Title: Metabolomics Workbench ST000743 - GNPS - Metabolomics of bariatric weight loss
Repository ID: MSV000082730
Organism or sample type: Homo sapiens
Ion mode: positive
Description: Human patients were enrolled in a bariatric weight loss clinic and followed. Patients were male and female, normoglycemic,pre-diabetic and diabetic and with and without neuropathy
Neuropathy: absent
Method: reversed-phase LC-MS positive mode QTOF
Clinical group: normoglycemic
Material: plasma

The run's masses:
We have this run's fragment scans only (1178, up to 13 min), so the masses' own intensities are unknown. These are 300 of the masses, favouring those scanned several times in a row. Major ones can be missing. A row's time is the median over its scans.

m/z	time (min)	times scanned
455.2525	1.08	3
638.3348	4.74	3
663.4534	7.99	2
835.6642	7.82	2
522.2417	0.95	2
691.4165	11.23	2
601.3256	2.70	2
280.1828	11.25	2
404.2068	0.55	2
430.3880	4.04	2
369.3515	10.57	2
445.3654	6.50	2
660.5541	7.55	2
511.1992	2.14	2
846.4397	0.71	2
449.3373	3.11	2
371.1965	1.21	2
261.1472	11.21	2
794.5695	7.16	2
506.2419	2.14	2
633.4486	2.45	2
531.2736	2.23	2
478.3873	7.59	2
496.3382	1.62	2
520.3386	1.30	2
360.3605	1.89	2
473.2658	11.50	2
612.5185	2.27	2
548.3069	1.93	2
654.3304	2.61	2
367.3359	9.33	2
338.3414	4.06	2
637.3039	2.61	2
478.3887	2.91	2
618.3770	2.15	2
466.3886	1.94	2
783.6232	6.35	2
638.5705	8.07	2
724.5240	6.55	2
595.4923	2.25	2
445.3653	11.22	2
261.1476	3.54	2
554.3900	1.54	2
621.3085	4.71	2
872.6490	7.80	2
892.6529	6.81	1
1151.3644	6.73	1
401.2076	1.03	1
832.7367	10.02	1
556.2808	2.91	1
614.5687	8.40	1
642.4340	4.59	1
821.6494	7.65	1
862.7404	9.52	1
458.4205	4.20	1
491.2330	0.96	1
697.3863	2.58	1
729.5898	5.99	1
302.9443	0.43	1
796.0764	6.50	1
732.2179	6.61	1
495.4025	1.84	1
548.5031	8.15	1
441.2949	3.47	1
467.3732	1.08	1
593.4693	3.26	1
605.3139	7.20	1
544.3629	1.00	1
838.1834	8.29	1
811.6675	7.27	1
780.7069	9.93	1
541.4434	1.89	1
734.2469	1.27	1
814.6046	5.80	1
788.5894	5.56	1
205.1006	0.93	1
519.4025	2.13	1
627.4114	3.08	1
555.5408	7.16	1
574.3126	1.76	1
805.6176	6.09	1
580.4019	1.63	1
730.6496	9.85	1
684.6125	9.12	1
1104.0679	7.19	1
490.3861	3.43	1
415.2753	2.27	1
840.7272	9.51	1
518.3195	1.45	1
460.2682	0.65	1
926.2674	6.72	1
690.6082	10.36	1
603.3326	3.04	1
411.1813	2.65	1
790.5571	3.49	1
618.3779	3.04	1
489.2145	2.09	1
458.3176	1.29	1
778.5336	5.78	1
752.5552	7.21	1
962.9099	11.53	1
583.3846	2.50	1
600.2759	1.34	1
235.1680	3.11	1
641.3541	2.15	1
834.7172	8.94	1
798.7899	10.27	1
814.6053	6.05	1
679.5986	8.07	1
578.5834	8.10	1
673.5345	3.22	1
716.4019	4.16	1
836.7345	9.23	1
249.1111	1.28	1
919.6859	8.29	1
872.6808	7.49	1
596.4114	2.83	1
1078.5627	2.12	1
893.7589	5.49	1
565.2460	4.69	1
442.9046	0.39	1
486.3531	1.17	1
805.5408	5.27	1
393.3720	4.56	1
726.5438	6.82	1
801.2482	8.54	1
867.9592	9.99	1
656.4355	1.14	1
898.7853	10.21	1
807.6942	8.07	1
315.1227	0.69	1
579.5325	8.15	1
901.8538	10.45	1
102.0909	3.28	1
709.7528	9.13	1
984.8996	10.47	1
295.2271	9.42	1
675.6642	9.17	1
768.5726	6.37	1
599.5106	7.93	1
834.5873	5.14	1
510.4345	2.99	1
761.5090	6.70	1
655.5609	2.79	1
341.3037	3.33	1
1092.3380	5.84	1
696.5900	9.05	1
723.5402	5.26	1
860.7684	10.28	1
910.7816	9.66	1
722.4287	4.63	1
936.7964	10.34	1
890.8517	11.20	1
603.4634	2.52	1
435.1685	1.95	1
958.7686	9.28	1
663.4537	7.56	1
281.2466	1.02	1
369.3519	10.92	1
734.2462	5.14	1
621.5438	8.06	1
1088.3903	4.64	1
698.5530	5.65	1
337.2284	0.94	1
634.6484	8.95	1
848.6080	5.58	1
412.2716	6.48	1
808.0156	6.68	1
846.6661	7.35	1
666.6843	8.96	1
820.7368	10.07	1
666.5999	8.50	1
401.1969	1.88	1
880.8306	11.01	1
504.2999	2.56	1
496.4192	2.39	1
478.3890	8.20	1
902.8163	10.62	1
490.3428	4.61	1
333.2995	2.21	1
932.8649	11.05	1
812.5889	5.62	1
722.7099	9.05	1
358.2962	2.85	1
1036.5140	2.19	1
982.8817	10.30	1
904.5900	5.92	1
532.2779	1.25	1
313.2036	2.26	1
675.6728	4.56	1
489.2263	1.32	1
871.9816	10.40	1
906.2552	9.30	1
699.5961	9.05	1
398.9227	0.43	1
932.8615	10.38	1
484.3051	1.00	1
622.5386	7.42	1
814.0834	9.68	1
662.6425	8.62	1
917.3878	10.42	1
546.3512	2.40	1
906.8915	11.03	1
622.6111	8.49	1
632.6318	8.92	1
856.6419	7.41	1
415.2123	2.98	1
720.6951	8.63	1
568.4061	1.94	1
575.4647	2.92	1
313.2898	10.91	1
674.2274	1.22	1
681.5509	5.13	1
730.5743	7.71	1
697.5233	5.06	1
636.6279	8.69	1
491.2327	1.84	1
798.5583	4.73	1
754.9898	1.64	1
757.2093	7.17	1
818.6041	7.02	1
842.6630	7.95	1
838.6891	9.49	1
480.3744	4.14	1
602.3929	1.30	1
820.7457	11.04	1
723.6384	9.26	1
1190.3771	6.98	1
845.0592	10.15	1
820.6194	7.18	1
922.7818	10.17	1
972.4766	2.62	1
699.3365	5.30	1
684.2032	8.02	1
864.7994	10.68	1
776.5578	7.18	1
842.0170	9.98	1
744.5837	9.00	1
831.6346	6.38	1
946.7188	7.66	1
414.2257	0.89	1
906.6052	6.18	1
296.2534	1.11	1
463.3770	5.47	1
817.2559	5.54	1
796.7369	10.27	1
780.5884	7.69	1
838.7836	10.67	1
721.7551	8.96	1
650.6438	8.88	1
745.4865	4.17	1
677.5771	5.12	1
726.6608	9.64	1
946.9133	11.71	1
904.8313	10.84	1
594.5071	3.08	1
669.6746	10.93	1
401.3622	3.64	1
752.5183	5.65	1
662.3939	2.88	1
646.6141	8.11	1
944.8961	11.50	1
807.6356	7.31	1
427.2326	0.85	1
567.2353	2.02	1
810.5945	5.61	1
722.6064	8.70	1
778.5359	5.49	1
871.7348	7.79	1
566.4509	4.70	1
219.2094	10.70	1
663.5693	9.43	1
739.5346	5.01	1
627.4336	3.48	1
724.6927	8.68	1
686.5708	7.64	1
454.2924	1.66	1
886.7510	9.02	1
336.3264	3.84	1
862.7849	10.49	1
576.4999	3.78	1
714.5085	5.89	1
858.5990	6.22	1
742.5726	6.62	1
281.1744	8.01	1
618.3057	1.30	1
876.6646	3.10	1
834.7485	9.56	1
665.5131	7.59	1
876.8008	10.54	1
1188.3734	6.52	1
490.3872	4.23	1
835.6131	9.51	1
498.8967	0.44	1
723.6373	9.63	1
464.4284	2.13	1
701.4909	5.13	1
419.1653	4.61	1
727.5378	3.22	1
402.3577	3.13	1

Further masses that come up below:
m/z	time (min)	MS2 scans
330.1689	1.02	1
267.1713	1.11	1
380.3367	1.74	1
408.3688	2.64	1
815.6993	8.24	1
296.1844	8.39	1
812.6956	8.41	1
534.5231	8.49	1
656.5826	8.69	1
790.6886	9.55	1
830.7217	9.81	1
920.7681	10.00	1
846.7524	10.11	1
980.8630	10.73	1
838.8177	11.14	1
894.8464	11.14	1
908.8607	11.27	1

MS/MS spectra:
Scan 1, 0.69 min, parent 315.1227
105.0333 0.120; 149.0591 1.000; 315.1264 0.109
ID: [M+H]+ of C18H18O5, probably Diethylene glycol dibenzoate, O=C(OCCOCCOC(=O)c1ccccc1)c1ccccc1. Confidence 0.89. Likely class: Benzene and substituted derivatives.
Structure candidates for C18H18O5 [M+H]+, most likely first:
0.89 Diethylene glycol dibenzoate, O=C(OCCOCCOC(=O)c1ccccc1)c1ccccc1
0.11 other
Peaks:
105.0333: C7H5O+ benzoyl
149.0591: C9H9O2+ (*CCOC(=O)c1ccccc1)
315.1264: C18H19O5+ precursor

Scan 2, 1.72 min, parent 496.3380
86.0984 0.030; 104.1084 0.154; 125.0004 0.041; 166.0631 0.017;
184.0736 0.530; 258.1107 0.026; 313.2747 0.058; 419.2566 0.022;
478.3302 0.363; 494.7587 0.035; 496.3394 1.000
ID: LPC 16:0, C24H50NO7P, [M+H]+; lysophosphatidylcholine by its class-specific fragments.
Peaks:
125.0004: C2H6O4P+
184.0736: C5H15NO4P+
258.1107: C8H21NO6P+
313.2747: C19H37O3+
419.2566: C21H40O6P+
478.3302: C24H49NO6P+ (loss of H2O)
496.3394: C24H51NO7P+ precursor

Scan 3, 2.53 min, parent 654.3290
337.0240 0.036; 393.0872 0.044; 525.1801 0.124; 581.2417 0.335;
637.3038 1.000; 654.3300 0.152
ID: Tentatively CC(C)(C)c1ccc(OP2(=O)OCC3(CO2)COP(=O)(Oc2ccc(C(C)(C)C)cc2C(C)(C)C)OC3)c(C(C)(C)C)c1 (C33H50O8P2, [M+NH4]+). Confidence 0.63.
Structure candidates for C33H50O8P2 [M+NH4]+, most likely first:
0.63 CC(C)(C)c1ccc(OP2(=O)OCC3(CO2)COP(=O)(Oc2ccc(C(C)(C)C)cc2C(C)(C)C)OC3)c(C(C)(C)C)c1
0.37 other
Peaks:
393.0872: C15H23O8P2+
525.1801: C25H35O8P2+
581.2417: C29H43O8P2+ (loss of C4H11N)
637.3038: C33H51O8P2+ (loss of NH3)
654.3300: C33H54NO8P2+ precursor

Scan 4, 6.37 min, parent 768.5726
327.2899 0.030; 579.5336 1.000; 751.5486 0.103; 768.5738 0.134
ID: Level 3: PG 34:0 | C40H79O10P | [M+NH4]+. Sum composition; the individual chains are not resolved.
Peaks:
579.5336: C37H71O4+
751.5486: C40H80O10P+ (loss of NH3)
768.5738: C40H83NO10P+ precursor

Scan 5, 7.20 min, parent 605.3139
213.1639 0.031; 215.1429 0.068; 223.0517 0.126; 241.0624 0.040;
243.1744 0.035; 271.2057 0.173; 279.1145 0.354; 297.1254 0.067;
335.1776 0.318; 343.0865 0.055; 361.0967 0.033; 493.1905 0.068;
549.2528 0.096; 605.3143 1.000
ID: Level 3: C33H50O6P2 | [M+H]+ | Bis (2,4-di-tert-butylphenyl) pentaerythritol diphosphite or isomer | CC(C)(C)c1ccc(OP2OCC3(CO2)COP(Oc2ccc(C(C)(C)C)cc2C(C)(C)C)OC3)c(C(C)(C)C)c1.
Peaks:
213.1639: C16H21+
215.1429: C15H19O+
223.0517: C11H12O3P+
243.1744: C17H23O+
271.2057: C19H27O+
279.1145: C15H20O3P+
335.1776: C19H28O3P+
605.3143: C33H51O6P2+ precursor

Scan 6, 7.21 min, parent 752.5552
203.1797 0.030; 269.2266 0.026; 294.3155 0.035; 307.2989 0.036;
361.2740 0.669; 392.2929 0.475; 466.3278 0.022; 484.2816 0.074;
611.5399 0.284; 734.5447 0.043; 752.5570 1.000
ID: [M+H]+ of PE O-38:5, C43H78NO7P. Confidence 0.99.
Peaks:
203.1797: C15H23+
294.3155: C20H40N+
307.2989: C21H39O+
361.2740: C23H37O3+
484.2816: C25H43NO6P+
611.5399: C41H71O3+
734.5447: C43H77NO6P+ (loss of H2O)
752.5570: C43H79NO7P+ precursor

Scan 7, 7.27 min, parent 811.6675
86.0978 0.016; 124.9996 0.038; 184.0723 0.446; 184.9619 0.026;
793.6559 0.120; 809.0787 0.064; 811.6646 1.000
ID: sphingomyelin; SM 42:3;O2; C47H91N2O6P; [M+H]+. Only the total of carbons and double bonds is known.
Peaks:
124.9996: C2H6O4P+
184.0723: C5H15NO4P+
793.6559: C47H90N2O5P+ (loss of H2O)
811.6646: C47H92N2O6P+ precursor

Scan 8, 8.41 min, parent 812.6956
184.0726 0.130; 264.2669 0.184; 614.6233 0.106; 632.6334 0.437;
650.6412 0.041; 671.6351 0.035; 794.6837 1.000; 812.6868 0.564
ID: C48H93NO8, [M+H]+: HexCer 18:1;O2/24:0 or an isomer (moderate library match). Belongs to hexosylceramide.
Peaks:
614.6233: C42H80NO+
632.6334: C42H82NO2+
671.6351: C45H83O3+
794.6837: C48H92NO7+ (loss of H2O)

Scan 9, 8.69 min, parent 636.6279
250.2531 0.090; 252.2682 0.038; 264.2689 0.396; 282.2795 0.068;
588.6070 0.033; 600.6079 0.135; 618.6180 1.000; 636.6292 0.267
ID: Fragments are those of a ceramide. Mass fits Cer 18:1;O2/23:0, C41H81NO3, as [M+H]+.
Peaks:
250.2531: C17H32N+
264.2689: C18H34N+
282.2795: C18H36NO+
600.6079: C41H78NO+ (loss of 2 H2O)
618.6180: C41H80NO2+ (loss of H2O)
636.6292: C41H82NO3+ precursor

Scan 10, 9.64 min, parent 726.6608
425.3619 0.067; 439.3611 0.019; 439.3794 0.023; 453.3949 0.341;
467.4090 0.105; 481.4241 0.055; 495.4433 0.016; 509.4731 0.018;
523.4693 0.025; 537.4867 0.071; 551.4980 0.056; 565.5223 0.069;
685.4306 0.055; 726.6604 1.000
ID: Lipid: TG 41:0 (C44H84O6, [M+NH4]+).
Peaks:
425.3619: C26H49O4+
439.3794: C27H51O4+
453.3949: C28H53O4+
467.4090: C29H55O4+
481.4241: C30H57O4+
495.4433: C31H59O4+
523.4693: C33H63O4+
537.4867: C34H65O4+
565.5223: C36H69O4+
726.6604: C44H88NO6+ precursor

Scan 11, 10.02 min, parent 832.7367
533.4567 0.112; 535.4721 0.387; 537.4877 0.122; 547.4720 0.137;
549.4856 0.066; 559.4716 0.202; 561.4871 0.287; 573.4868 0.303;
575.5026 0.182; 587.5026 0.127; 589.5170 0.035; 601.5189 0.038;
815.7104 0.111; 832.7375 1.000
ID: [M+NH4]+ of TG 49:3, C52H94O6 (rule-based lipid annotation).
Peaks:
533.4567: C34H61O4+
535.4721: C34H63O4+
537.4877: C34H65O4+
547.4720: C35H63O4+
549.4856: C35H65O4+
559.4716: C36H63O4+
561.4871: C36H65O4+
573.4868: C37H65O4+
575.5026: C37H67O4+
587.5026: C38H67O4+
589.5170: C38H69O4+
601.5189: C39H69O4+
815.7104: C52H95O6+ (loss of NH3)
832.7375: C52H98NO6+ precursor

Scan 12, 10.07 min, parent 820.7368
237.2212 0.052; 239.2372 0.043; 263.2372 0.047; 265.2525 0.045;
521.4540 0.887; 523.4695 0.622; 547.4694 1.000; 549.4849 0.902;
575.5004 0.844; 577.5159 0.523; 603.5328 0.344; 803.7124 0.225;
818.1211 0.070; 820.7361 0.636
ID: Level 3: TG 48:2 | C51H94O6 | [M+NH4]+.
Peaks:
237.2212: C16H29O+
239.2372: C16H31O+
263.2372: C18H31O+
265.2525: C18H33O+
521.4540: C33H61O4+
523.4695: C33H63O4+
547.4694: C35H63O4+
549.4849: C35H65O4+
575.5004: C37H67O4+
603.5328: C39H71O4+
803.7124: C51H95O6+ (loss of NH3)
820.7361: C51H98NO6+ precursor

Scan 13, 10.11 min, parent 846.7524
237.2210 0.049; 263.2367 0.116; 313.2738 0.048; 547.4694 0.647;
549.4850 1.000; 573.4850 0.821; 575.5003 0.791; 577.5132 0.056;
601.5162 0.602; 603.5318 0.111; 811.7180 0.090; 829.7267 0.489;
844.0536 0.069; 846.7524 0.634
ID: Lipid: TG 50:3 (C53H96O6, [M+NH4]+).
Peaks:
237.2210: C16H29O+
263.2367: C18H31O+
313.2738: C19H37O3+
547.4694: C35H63O4+
549.4850: C35H65O4+
573.4850: C37H65O4+
601.5162: C39H69O4+
603.5318: C39H71O4+
811.7180: C53H95O5+ (loss of H2O + NH3)
829.7267: C53H97O6+ (loss of NH3)
846.7524: C53H100NO6+ precursor

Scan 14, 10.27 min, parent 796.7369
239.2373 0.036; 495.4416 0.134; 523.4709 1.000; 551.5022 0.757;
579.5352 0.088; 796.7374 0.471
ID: triacylglycerol; TG 46:0; C49H94O6; [M+NH4]+.
Peaks:
495.4416: C31H59O4+
523.4709: C33H63O4+
551.5022: C35H67O4+
579.5352: C37H71O4+
796.7374: C49H98NO6+ precursor

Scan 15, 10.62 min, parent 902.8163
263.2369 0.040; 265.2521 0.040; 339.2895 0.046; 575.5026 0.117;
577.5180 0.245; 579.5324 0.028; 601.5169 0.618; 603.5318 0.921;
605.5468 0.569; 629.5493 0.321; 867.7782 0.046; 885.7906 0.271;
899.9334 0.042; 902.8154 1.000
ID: Lipid: TG 54:3 (C57H104O6, [M+NH4]+).
Peaks:
263.2369: C18H31O+
265.2521: C18H33O+
339.2895: C21H39O3+
575.5026: C37H67O4+
577.5180: C37H69O4+
601.5169: C39H69O4+
603.5318: C39H71O4+
629.5493: C41H73O4+
867.7782: C57H103O5+ (loss of H2O + NH3)
885.7906: C57H105O6+ (loss of NH3)
902.8154: C57H108NO6+ precursor

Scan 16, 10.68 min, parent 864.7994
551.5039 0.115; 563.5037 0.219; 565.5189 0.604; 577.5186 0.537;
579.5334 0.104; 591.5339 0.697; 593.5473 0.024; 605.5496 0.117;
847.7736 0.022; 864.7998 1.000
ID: triacylglycerol; TG 51:1; C54H102O6; [M+NH4]+.
Peaks:
551.5039: C35H67O4+
563.5037: C36H67O4+
565.5189: C36H69O4+
577.5186: C37H69O4+
579.5334: C37H71O4+
591.5339: C38H71O4+
605.5496: C39H73O4+
864.7998: C54H106NO6+ precursor

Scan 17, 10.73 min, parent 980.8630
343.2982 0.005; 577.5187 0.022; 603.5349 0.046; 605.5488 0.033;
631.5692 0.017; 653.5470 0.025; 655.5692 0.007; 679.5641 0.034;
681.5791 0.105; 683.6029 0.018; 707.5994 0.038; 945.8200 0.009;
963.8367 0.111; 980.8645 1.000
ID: Lipid: TG 60:6 (C63H110O6, [M+NH4]+).
Peaks:
343.2982: C24H39O+
577.5187: C37H69O4+
603.5349: C39H71O4+
605.5488: C39H73O4+
653.5470: C43H73O4+
655.5692: C43H75O4+
679.5641: C45H75O4+
681.5791: C45H77O4+
707.5994: C47H79O4+
963.8367: C63H111O6+ (loss of NH3)
980.8645: C63H114NO6+ precursor

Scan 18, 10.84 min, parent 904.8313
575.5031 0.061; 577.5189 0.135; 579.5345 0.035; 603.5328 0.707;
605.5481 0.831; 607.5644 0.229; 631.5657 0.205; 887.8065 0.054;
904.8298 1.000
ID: triacylglycerol; TG 54:2; C57H106O6; [M+NH4]+.
Peaks:
575.5031: C37H67O4+
577.5189: C37H69O4+
579.5345: C37H71O4+
603.5328: C39H71O4+
605.5481: C39H73O4+
607.5644: C39H75O4+
631.5657: C41H75O4+
887.8065: C57H107O6+ (loss of NH3)
904.8298: C57H110NO6+ precursor

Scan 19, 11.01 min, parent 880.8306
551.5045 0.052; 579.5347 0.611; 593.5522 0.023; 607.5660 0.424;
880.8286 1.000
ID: Level 3: TG 52:0 | C55H106O6 | [M+NH4]+. Only the total of carbons and double bonds is known.
Peaks:
551.5045: C35H67O4+
579.5347: C37H71O4+
607.5660: C39H75O4+
880.8286: C55H110NO6+ precursor

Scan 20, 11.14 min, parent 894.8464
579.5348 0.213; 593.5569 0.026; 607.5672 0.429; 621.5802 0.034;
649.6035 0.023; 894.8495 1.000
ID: triacylglycerol; TG 53:0; C56H108O6; [M+NH4]+.
Peaks:
579.5348: C37H71O4+
607.5672: C39H75O4+
621.5802: C40H77O4+
894.8495: C56H112NO6+ precursor

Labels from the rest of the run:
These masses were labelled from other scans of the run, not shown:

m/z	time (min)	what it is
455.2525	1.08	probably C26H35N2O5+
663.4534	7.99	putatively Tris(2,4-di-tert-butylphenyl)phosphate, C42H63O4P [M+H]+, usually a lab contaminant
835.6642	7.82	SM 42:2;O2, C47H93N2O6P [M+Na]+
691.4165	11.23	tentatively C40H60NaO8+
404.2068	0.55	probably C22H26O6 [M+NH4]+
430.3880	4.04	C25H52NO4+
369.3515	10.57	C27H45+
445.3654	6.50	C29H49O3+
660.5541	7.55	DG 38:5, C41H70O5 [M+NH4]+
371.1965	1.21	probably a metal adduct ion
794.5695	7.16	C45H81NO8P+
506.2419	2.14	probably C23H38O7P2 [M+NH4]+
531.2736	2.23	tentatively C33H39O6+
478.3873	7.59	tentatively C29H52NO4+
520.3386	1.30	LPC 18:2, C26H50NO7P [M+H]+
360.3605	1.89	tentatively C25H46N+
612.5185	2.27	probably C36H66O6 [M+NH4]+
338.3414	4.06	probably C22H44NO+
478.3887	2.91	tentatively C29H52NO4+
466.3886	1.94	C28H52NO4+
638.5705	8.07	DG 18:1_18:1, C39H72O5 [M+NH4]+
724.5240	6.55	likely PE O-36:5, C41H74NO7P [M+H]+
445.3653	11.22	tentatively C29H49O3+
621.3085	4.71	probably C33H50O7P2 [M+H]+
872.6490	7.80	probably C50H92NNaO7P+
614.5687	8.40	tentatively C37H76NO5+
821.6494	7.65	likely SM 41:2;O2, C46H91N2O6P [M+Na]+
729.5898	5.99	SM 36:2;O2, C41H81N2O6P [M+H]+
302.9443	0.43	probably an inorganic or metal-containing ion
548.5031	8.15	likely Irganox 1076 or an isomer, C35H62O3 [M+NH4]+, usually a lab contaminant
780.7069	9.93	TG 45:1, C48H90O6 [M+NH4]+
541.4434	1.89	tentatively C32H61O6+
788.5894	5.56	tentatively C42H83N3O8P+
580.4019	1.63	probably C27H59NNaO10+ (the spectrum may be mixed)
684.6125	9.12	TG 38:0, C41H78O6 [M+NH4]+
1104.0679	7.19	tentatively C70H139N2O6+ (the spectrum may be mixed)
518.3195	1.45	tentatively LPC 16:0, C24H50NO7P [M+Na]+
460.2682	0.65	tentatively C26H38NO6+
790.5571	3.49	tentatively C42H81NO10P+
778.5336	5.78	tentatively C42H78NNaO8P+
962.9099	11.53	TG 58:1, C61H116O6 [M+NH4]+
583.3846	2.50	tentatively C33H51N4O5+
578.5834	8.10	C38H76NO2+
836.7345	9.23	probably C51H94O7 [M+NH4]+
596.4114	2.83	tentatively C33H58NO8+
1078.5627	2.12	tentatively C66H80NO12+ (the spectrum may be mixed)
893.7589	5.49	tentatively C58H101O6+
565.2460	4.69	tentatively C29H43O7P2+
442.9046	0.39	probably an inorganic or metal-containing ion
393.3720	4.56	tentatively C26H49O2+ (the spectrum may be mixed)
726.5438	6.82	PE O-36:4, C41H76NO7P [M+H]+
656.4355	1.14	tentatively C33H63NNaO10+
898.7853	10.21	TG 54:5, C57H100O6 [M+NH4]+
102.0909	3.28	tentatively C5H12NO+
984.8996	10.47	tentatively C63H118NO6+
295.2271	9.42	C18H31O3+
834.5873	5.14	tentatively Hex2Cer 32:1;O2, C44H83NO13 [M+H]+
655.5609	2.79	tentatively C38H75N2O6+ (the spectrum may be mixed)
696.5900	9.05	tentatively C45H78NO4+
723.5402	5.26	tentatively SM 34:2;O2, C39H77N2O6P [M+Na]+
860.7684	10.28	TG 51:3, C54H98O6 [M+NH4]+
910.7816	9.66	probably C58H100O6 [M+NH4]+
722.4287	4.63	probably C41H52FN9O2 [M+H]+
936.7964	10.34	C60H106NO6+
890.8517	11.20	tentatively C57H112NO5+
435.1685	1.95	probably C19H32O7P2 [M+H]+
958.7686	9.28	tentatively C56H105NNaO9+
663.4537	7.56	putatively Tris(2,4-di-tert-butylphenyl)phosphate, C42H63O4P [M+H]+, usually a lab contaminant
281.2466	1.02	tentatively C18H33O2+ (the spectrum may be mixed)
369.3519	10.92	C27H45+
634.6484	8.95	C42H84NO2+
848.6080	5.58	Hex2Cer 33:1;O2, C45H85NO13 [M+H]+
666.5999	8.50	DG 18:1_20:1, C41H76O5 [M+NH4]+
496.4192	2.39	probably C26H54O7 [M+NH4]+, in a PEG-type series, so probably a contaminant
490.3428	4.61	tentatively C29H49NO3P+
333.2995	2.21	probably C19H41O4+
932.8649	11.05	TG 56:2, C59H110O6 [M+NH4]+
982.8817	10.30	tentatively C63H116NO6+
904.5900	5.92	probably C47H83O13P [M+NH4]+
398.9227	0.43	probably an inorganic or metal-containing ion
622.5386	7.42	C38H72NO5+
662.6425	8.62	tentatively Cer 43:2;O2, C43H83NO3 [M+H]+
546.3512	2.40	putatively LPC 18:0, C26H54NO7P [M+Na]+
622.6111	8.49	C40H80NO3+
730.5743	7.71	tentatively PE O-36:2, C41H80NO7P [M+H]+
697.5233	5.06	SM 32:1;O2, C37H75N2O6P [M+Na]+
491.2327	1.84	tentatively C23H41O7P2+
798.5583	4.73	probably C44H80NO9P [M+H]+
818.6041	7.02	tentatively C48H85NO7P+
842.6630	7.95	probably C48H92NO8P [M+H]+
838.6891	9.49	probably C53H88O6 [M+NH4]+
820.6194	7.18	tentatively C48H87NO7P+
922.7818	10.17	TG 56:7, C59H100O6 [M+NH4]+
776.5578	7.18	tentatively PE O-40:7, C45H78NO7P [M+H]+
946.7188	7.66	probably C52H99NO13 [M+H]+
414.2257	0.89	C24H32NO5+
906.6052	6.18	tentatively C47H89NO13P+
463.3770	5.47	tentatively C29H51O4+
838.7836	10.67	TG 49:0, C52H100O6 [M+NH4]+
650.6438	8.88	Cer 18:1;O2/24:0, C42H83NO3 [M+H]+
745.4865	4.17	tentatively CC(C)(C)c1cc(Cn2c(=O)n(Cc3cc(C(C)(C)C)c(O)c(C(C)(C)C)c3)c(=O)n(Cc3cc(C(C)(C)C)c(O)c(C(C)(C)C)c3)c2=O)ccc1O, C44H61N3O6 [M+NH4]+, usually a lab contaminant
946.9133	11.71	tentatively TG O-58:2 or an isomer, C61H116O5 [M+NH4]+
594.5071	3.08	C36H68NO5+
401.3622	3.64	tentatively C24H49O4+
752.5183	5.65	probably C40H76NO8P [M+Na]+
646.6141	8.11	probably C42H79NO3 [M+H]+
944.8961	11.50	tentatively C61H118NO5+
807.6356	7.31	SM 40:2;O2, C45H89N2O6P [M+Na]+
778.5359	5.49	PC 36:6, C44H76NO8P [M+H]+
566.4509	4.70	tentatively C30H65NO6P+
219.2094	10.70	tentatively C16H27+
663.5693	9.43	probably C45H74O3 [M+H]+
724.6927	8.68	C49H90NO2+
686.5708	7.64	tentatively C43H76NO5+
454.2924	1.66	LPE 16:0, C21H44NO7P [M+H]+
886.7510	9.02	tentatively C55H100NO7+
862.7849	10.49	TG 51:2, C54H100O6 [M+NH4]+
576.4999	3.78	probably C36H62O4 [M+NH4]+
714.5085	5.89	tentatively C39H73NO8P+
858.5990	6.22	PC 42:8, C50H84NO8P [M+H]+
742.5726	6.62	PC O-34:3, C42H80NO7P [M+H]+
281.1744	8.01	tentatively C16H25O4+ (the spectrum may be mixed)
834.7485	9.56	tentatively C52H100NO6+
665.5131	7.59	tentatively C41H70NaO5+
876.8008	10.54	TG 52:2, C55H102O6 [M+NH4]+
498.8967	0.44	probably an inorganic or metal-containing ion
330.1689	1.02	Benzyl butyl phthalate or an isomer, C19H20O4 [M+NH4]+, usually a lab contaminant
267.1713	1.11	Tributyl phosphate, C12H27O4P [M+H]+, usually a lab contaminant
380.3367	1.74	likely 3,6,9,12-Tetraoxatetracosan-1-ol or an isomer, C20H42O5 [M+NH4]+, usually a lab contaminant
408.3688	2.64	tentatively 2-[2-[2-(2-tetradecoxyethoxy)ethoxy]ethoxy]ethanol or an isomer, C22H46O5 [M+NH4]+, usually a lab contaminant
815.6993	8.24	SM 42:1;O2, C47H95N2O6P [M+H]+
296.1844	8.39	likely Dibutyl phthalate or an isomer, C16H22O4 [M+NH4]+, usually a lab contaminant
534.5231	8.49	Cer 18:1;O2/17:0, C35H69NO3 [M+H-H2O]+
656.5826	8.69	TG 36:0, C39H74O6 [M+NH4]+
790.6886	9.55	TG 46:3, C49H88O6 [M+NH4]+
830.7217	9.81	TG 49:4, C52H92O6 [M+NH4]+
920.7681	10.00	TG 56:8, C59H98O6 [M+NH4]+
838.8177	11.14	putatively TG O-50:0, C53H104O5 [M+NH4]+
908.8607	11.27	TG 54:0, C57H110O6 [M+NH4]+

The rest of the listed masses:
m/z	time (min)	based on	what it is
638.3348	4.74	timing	probably [M+NH4]+ of the molecule that gives 621.3085 (C33H50O7P2)
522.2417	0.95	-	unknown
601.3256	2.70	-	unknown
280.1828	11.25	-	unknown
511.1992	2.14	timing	probably [M+Na]+ of the molecule that gives 506.2419 (C23H38O7P2)
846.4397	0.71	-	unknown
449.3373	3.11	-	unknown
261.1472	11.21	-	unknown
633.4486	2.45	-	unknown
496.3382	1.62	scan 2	LPC 16:0, C24H50NO7P [M+H]+
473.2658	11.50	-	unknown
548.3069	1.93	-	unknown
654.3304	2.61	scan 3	tentatively CC(C)(C)c1ccc(OP2(=O)OCC3(CO2)COP(=O)(Oc2ccc(C(C)(C)C)cc2C(C)(C)C)OC3)c(C(C)(C)C)c1, C33H50O8P2 [M+NH4]+, usually a lab contaminant
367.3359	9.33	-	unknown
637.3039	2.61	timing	probably [M+H]+ of the molecule that gives 654.3304 (C33H50O8P2), usually a lab contaminant
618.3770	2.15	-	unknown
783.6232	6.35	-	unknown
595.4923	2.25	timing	probably [M+H]+ of the molecule that gives 612.5185 (C36H66O6)
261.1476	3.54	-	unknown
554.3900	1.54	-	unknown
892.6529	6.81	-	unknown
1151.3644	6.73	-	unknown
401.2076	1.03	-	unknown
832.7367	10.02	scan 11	TG 49:3, C52H94O6 [M+NH4]+
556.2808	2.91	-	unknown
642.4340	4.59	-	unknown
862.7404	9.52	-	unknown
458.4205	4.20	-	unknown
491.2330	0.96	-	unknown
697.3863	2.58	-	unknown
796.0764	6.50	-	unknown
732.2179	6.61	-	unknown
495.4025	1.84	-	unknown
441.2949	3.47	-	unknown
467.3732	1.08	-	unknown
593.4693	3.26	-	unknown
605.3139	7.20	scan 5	tentatively Bis (2,4-di-tert-butylphenyl) pentaerythritol diphosphite or an isomer, C33H50O6P2 [M+H]+, usually a lab contaminant
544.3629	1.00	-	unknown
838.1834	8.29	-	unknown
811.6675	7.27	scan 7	SM 42:3;O2, C47H91N2O6P [M+H]+
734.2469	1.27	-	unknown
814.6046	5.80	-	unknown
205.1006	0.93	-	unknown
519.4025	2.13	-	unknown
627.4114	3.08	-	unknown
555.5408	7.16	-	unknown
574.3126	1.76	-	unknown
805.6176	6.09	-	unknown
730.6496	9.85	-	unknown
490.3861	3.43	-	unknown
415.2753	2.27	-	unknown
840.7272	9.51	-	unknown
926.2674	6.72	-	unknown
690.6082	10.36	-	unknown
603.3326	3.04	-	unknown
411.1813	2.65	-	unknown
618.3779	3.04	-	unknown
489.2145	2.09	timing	probably [M+H]+ of the molecule that gives 506.2419 (C23H38O7P2)
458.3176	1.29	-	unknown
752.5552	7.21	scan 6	PE O-38:5, C43H78NO7P [M+H]+
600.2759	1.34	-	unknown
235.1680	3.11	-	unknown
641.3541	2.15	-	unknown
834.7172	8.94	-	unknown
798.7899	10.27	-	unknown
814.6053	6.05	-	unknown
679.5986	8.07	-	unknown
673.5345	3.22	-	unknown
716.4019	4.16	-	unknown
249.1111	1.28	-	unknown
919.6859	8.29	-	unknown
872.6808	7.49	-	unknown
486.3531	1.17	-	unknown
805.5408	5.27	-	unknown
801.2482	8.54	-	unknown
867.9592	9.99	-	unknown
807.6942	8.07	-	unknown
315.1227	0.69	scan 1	likely Diethylene glycol dibenzoate, C18H18O5 [M+H]+, usually a lab contaminant
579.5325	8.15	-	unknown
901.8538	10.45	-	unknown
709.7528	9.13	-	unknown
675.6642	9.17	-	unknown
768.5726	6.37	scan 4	PG 34:0 or its isomer BMP, C40H79O10P [M+NH4]+
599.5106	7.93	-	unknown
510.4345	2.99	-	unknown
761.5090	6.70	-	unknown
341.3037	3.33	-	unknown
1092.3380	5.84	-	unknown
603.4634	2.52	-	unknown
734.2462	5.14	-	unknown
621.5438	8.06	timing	probably [M+H]+ of the molecule that gives 638.5705 (DG 18:1_18:1)
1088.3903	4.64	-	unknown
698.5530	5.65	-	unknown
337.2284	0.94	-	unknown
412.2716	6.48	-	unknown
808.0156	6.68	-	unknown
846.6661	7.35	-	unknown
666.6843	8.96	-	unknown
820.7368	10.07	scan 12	TG 48:2, C51H94O6 [M+NH4]+
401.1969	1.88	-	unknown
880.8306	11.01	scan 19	TG 52:0, C55H106O6 [M+NH4]+
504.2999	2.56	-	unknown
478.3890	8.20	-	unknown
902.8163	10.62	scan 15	TG 54:3, C57H104O6 [M+NH4]+
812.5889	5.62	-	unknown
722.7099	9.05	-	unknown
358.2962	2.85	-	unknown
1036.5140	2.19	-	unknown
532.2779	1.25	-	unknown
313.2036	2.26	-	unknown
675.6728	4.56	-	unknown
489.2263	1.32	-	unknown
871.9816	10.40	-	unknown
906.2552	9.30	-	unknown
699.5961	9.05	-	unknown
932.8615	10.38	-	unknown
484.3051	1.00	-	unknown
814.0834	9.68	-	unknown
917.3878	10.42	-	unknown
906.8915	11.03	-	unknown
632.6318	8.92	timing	probably [M+H-H2O]+ of the molecule that gives 650.6438 (Cer 18:1;O2/24:0)
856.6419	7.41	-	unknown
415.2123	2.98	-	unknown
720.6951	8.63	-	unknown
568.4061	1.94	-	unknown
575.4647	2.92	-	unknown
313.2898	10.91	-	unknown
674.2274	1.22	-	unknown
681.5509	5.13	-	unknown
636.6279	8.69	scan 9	Cer 18:1;O2/23:0, C41H81NO3 [M+H]+
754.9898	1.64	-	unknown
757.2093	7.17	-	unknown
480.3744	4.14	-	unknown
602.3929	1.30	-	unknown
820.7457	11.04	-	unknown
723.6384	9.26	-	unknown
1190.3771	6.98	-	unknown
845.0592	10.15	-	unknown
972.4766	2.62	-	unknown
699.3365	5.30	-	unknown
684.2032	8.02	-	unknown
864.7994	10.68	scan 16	TG 51:1, C54H102O6 [M+NH4]+
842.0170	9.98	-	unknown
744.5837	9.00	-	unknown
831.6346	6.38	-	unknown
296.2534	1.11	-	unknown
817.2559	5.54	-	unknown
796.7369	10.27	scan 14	TG 46:0, C49H94O6 [M+NH4]+
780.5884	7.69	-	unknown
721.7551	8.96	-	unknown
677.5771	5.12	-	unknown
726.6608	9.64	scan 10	TG 41:0, C44H84O6 [M+NH4]+
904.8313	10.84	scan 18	TG 54:2, C57H106O6 [M+NH4]+
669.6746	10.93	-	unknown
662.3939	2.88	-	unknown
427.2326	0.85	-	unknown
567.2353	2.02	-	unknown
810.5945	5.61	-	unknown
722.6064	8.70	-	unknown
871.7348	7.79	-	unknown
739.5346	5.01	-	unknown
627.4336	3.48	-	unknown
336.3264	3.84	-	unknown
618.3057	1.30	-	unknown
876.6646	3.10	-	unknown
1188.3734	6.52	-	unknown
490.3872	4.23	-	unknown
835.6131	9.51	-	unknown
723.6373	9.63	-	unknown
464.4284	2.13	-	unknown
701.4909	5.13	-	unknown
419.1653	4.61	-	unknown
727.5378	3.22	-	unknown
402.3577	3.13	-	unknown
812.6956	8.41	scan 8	tentatively HexCer 18:1;O2/24:0 or an isomer, C48H93NO8 [M+H]+
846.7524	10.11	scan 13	TG 50:3, C53H96O6 [M+NH4]+
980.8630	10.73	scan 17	TG 60:6, C63H110O6 [M+NH4]+
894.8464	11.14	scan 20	TG 53:0, C56H108O6 [M+NH4]+

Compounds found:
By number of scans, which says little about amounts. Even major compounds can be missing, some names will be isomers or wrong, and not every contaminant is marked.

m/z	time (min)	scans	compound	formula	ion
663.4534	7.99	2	putatively Tris(2,4-di-tert-butylphenyl)phosphate, usually a lab contaminant	C42H63O4P	[M+H]+
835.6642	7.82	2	SM 42:2;O2	C47H93N2O6P	[M+Na]+
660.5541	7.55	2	DG 38:5	C41H70O5	[M+NH4]+
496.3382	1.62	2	LPC 16:0	C24H50NO7P	[M+H]+
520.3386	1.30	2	LPC 18:2	C26H50NO7P	[M+H]+
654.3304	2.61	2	tentatively CC(C)(C)c1ccc(OP2(=O)OCC3(CO2)COP(=O)(Oc2ccc(C(C)(C)C)cc2C(C)(C)C)OC3)c(C(C)(C)C)c1, usually a lab contaminant	C33H50O8P2	[M+NH4]+
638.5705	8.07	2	DG 18:1_18:1	C39H72O5	[M+NH4]+
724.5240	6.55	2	likely PE O-36:5	C41H74NO7P	[M+H]+
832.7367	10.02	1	TG 49:3	C52H94O6	[M+NH4]+
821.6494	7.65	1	likely SM 41:2;O2	C46H91N2O6P	[M+Na]+
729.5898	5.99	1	SM 36:2;O2	C41H81N2O6P	[M+H]+
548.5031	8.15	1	likely Irganox 1076 or an isomer, usually a lab contaminant	C35H62O3	[M+NH4]+
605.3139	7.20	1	tentatively Bis (2,4-di-tert-butylphenyl) pentaerythritol diphosphite or an isomer, usually a lab contaminant	C33H50O6P2	[M+H]+
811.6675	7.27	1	SM 42:3;O2	C47H91N2O6P	[M+H]+
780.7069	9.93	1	TG 45:1	C48H90O6	[M+NH4]+
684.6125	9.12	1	TG 38:0	C41H78O6	[M+NH4]+
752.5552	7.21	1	PE O-38:5	C43H78NO7P	[M+H]+
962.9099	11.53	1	TG 58:1	C61H116O6	[M+NH4]+
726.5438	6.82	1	PE O-36:4	C41H76NO7P	[M+H]+
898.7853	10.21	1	TG 54:5	C57H100O6	[M+NH4]+
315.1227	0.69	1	likely Diethylene glycol dibenzoate, usually a lab contaminant	C18H18O5	[M+H]+
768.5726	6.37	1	PG 34:0 or its isomer BMP	C40H79O10P	[M+NH4]+
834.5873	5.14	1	tentatively Hex2Cer 32:1;O2	C44H83NO13	[M+H]+
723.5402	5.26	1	tentatively SM 34:2;O2	C39H77N2O6P	[M+Na]+
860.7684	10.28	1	TG 51:3	C54H98O6	[M+NH4]+
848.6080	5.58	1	Hex2Cer 33:1;O2	C45H85NO13	[M+H]+
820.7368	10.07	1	TG 48:2	C51H94O6	[M+NH4]+
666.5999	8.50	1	DG 18:1_20:1	C41H76O5	[M+NH4]+
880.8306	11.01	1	TG 52:0	C55H106O6	[M+NH4]+
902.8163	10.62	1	TG 54:3	C57H104O6	[M+NH4]+
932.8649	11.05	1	TG 56:2	C59H110O6	[M+NH4]+
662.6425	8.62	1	tentatively Cer 43:2;O2	C43H83NO3	[M+H]+
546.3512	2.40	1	putatively LPC 18:0	C26H54NO7P	[M+Na]+
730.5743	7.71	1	tentatively PE O-36:2	C41H80NO7P	[M+H]+
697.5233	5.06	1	SM 32:1;O2	C37H75N2O6P	[M+Na]+
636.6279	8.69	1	Cer 18:1;O2/23:0	C41H81NO3	[M+H]+
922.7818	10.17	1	TG 56:7	C59H100O6	[M+NH4]+
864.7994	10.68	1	TG 51:1	C54H102O6	[M+NH4]+
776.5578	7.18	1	tentatively PE O-40:7	C45H78NO7P	[M+H]+
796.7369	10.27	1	TG 46:0	C49H94O6	[M+NH4]+
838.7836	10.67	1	TG 49:0	C52H100O6	[M+NH4]+
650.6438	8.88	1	Cer 18:1;O2/24:0	C42H83NO3	[M+H]+
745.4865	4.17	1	tentatively CC(C)(C)c1cc(Cn2c(=O)n(Cc3cc(C(C)(C)C)c(O)c(C(C)(C)C)c3)c(=O)n(Cc3cc(C(C)(C)C)c(O)c(C(C)(C)C)c3)c2=O)ccc1O, usually a lab contaminant	C44H61N3O6	[M+NH4]+
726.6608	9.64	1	TG 41:0	C44H84O6	[M+NH4]+
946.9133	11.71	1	tentatively TG O-58:2 or an isomer	C61H116O5	[M+NH4]+
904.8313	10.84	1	TG 54:2	C57H106O6	[M+NH4]+
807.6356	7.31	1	SM 40:2;O2	C45H89N2O6P	[M+Na]+
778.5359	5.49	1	PC 36:6	C44H76NO8P	[M+H]+
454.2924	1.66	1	LPE 16:0	C21H44NO7P	[M+H]+
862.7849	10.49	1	TG 51:2	C54H100O6	[M+NH4]+
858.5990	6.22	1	PC 42:8	C50H84NO8P	[M+H]+
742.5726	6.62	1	PC O-34:3	C42H80NO7P	[M+H]+
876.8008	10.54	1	TG 52:2	C55H102O6	[M+NH4]+
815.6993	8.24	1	SM 42:1;O2	C47H95N2O6P	[M+H]+
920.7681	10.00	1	TG 56:8	C59H98O6	[M+NH4]+
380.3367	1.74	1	likely 3,6,9,12-Tetraoxatetracosan-1-ol or an isomer, usually a lab contaminant	C20H42O5	[M+NH4]+
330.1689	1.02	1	Benzyl butyl phthalate or an isomer, usually a lab contaminant	C19H20O4	[M+NH4]+
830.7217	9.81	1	TG 49:4	C52H92O6	[M+NH4]+
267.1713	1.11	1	Tributyl phosphate, usually a lab contaminant	C12H27O4P	[M+H]+
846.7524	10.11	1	TG 50:3	C53H96O6	[M+NH4]+
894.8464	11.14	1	TG 53:0	C56H108O6	[M+NH4]+
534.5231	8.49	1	Cer 18:1;O2/17:0	C35H69NO3	[M+H-H2O]+
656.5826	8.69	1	TG 36:0	C39H74O6	[M+NH4]+
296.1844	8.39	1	likely Dibutyl phthalate or an isomer, usually a lab contaminant	C16H22O4	[M+NH4]+
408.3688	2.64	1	tentatively 2-[2-[2-(2-tetradecoxyethoxy)ethoxy]ethoxy]ethanol or an isomer, usually a lab contaminant	C22H46O5	[M+NH4]+
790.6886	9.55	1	TG 46:3	C49H88O6	[M+NH4]+
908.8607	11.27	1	TG 54:0	C57H110O6	[M+NH4]+
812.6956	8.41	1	tentatively HexCer 18:1;O2/24:0 or an isomer	C48H93NO8	[M+H]+
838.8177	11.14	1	putatively TG O-50:0	C53H104O5	[M+NH4]+
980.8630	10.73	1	TG 60:6	C63H110O6	[M+NH4]+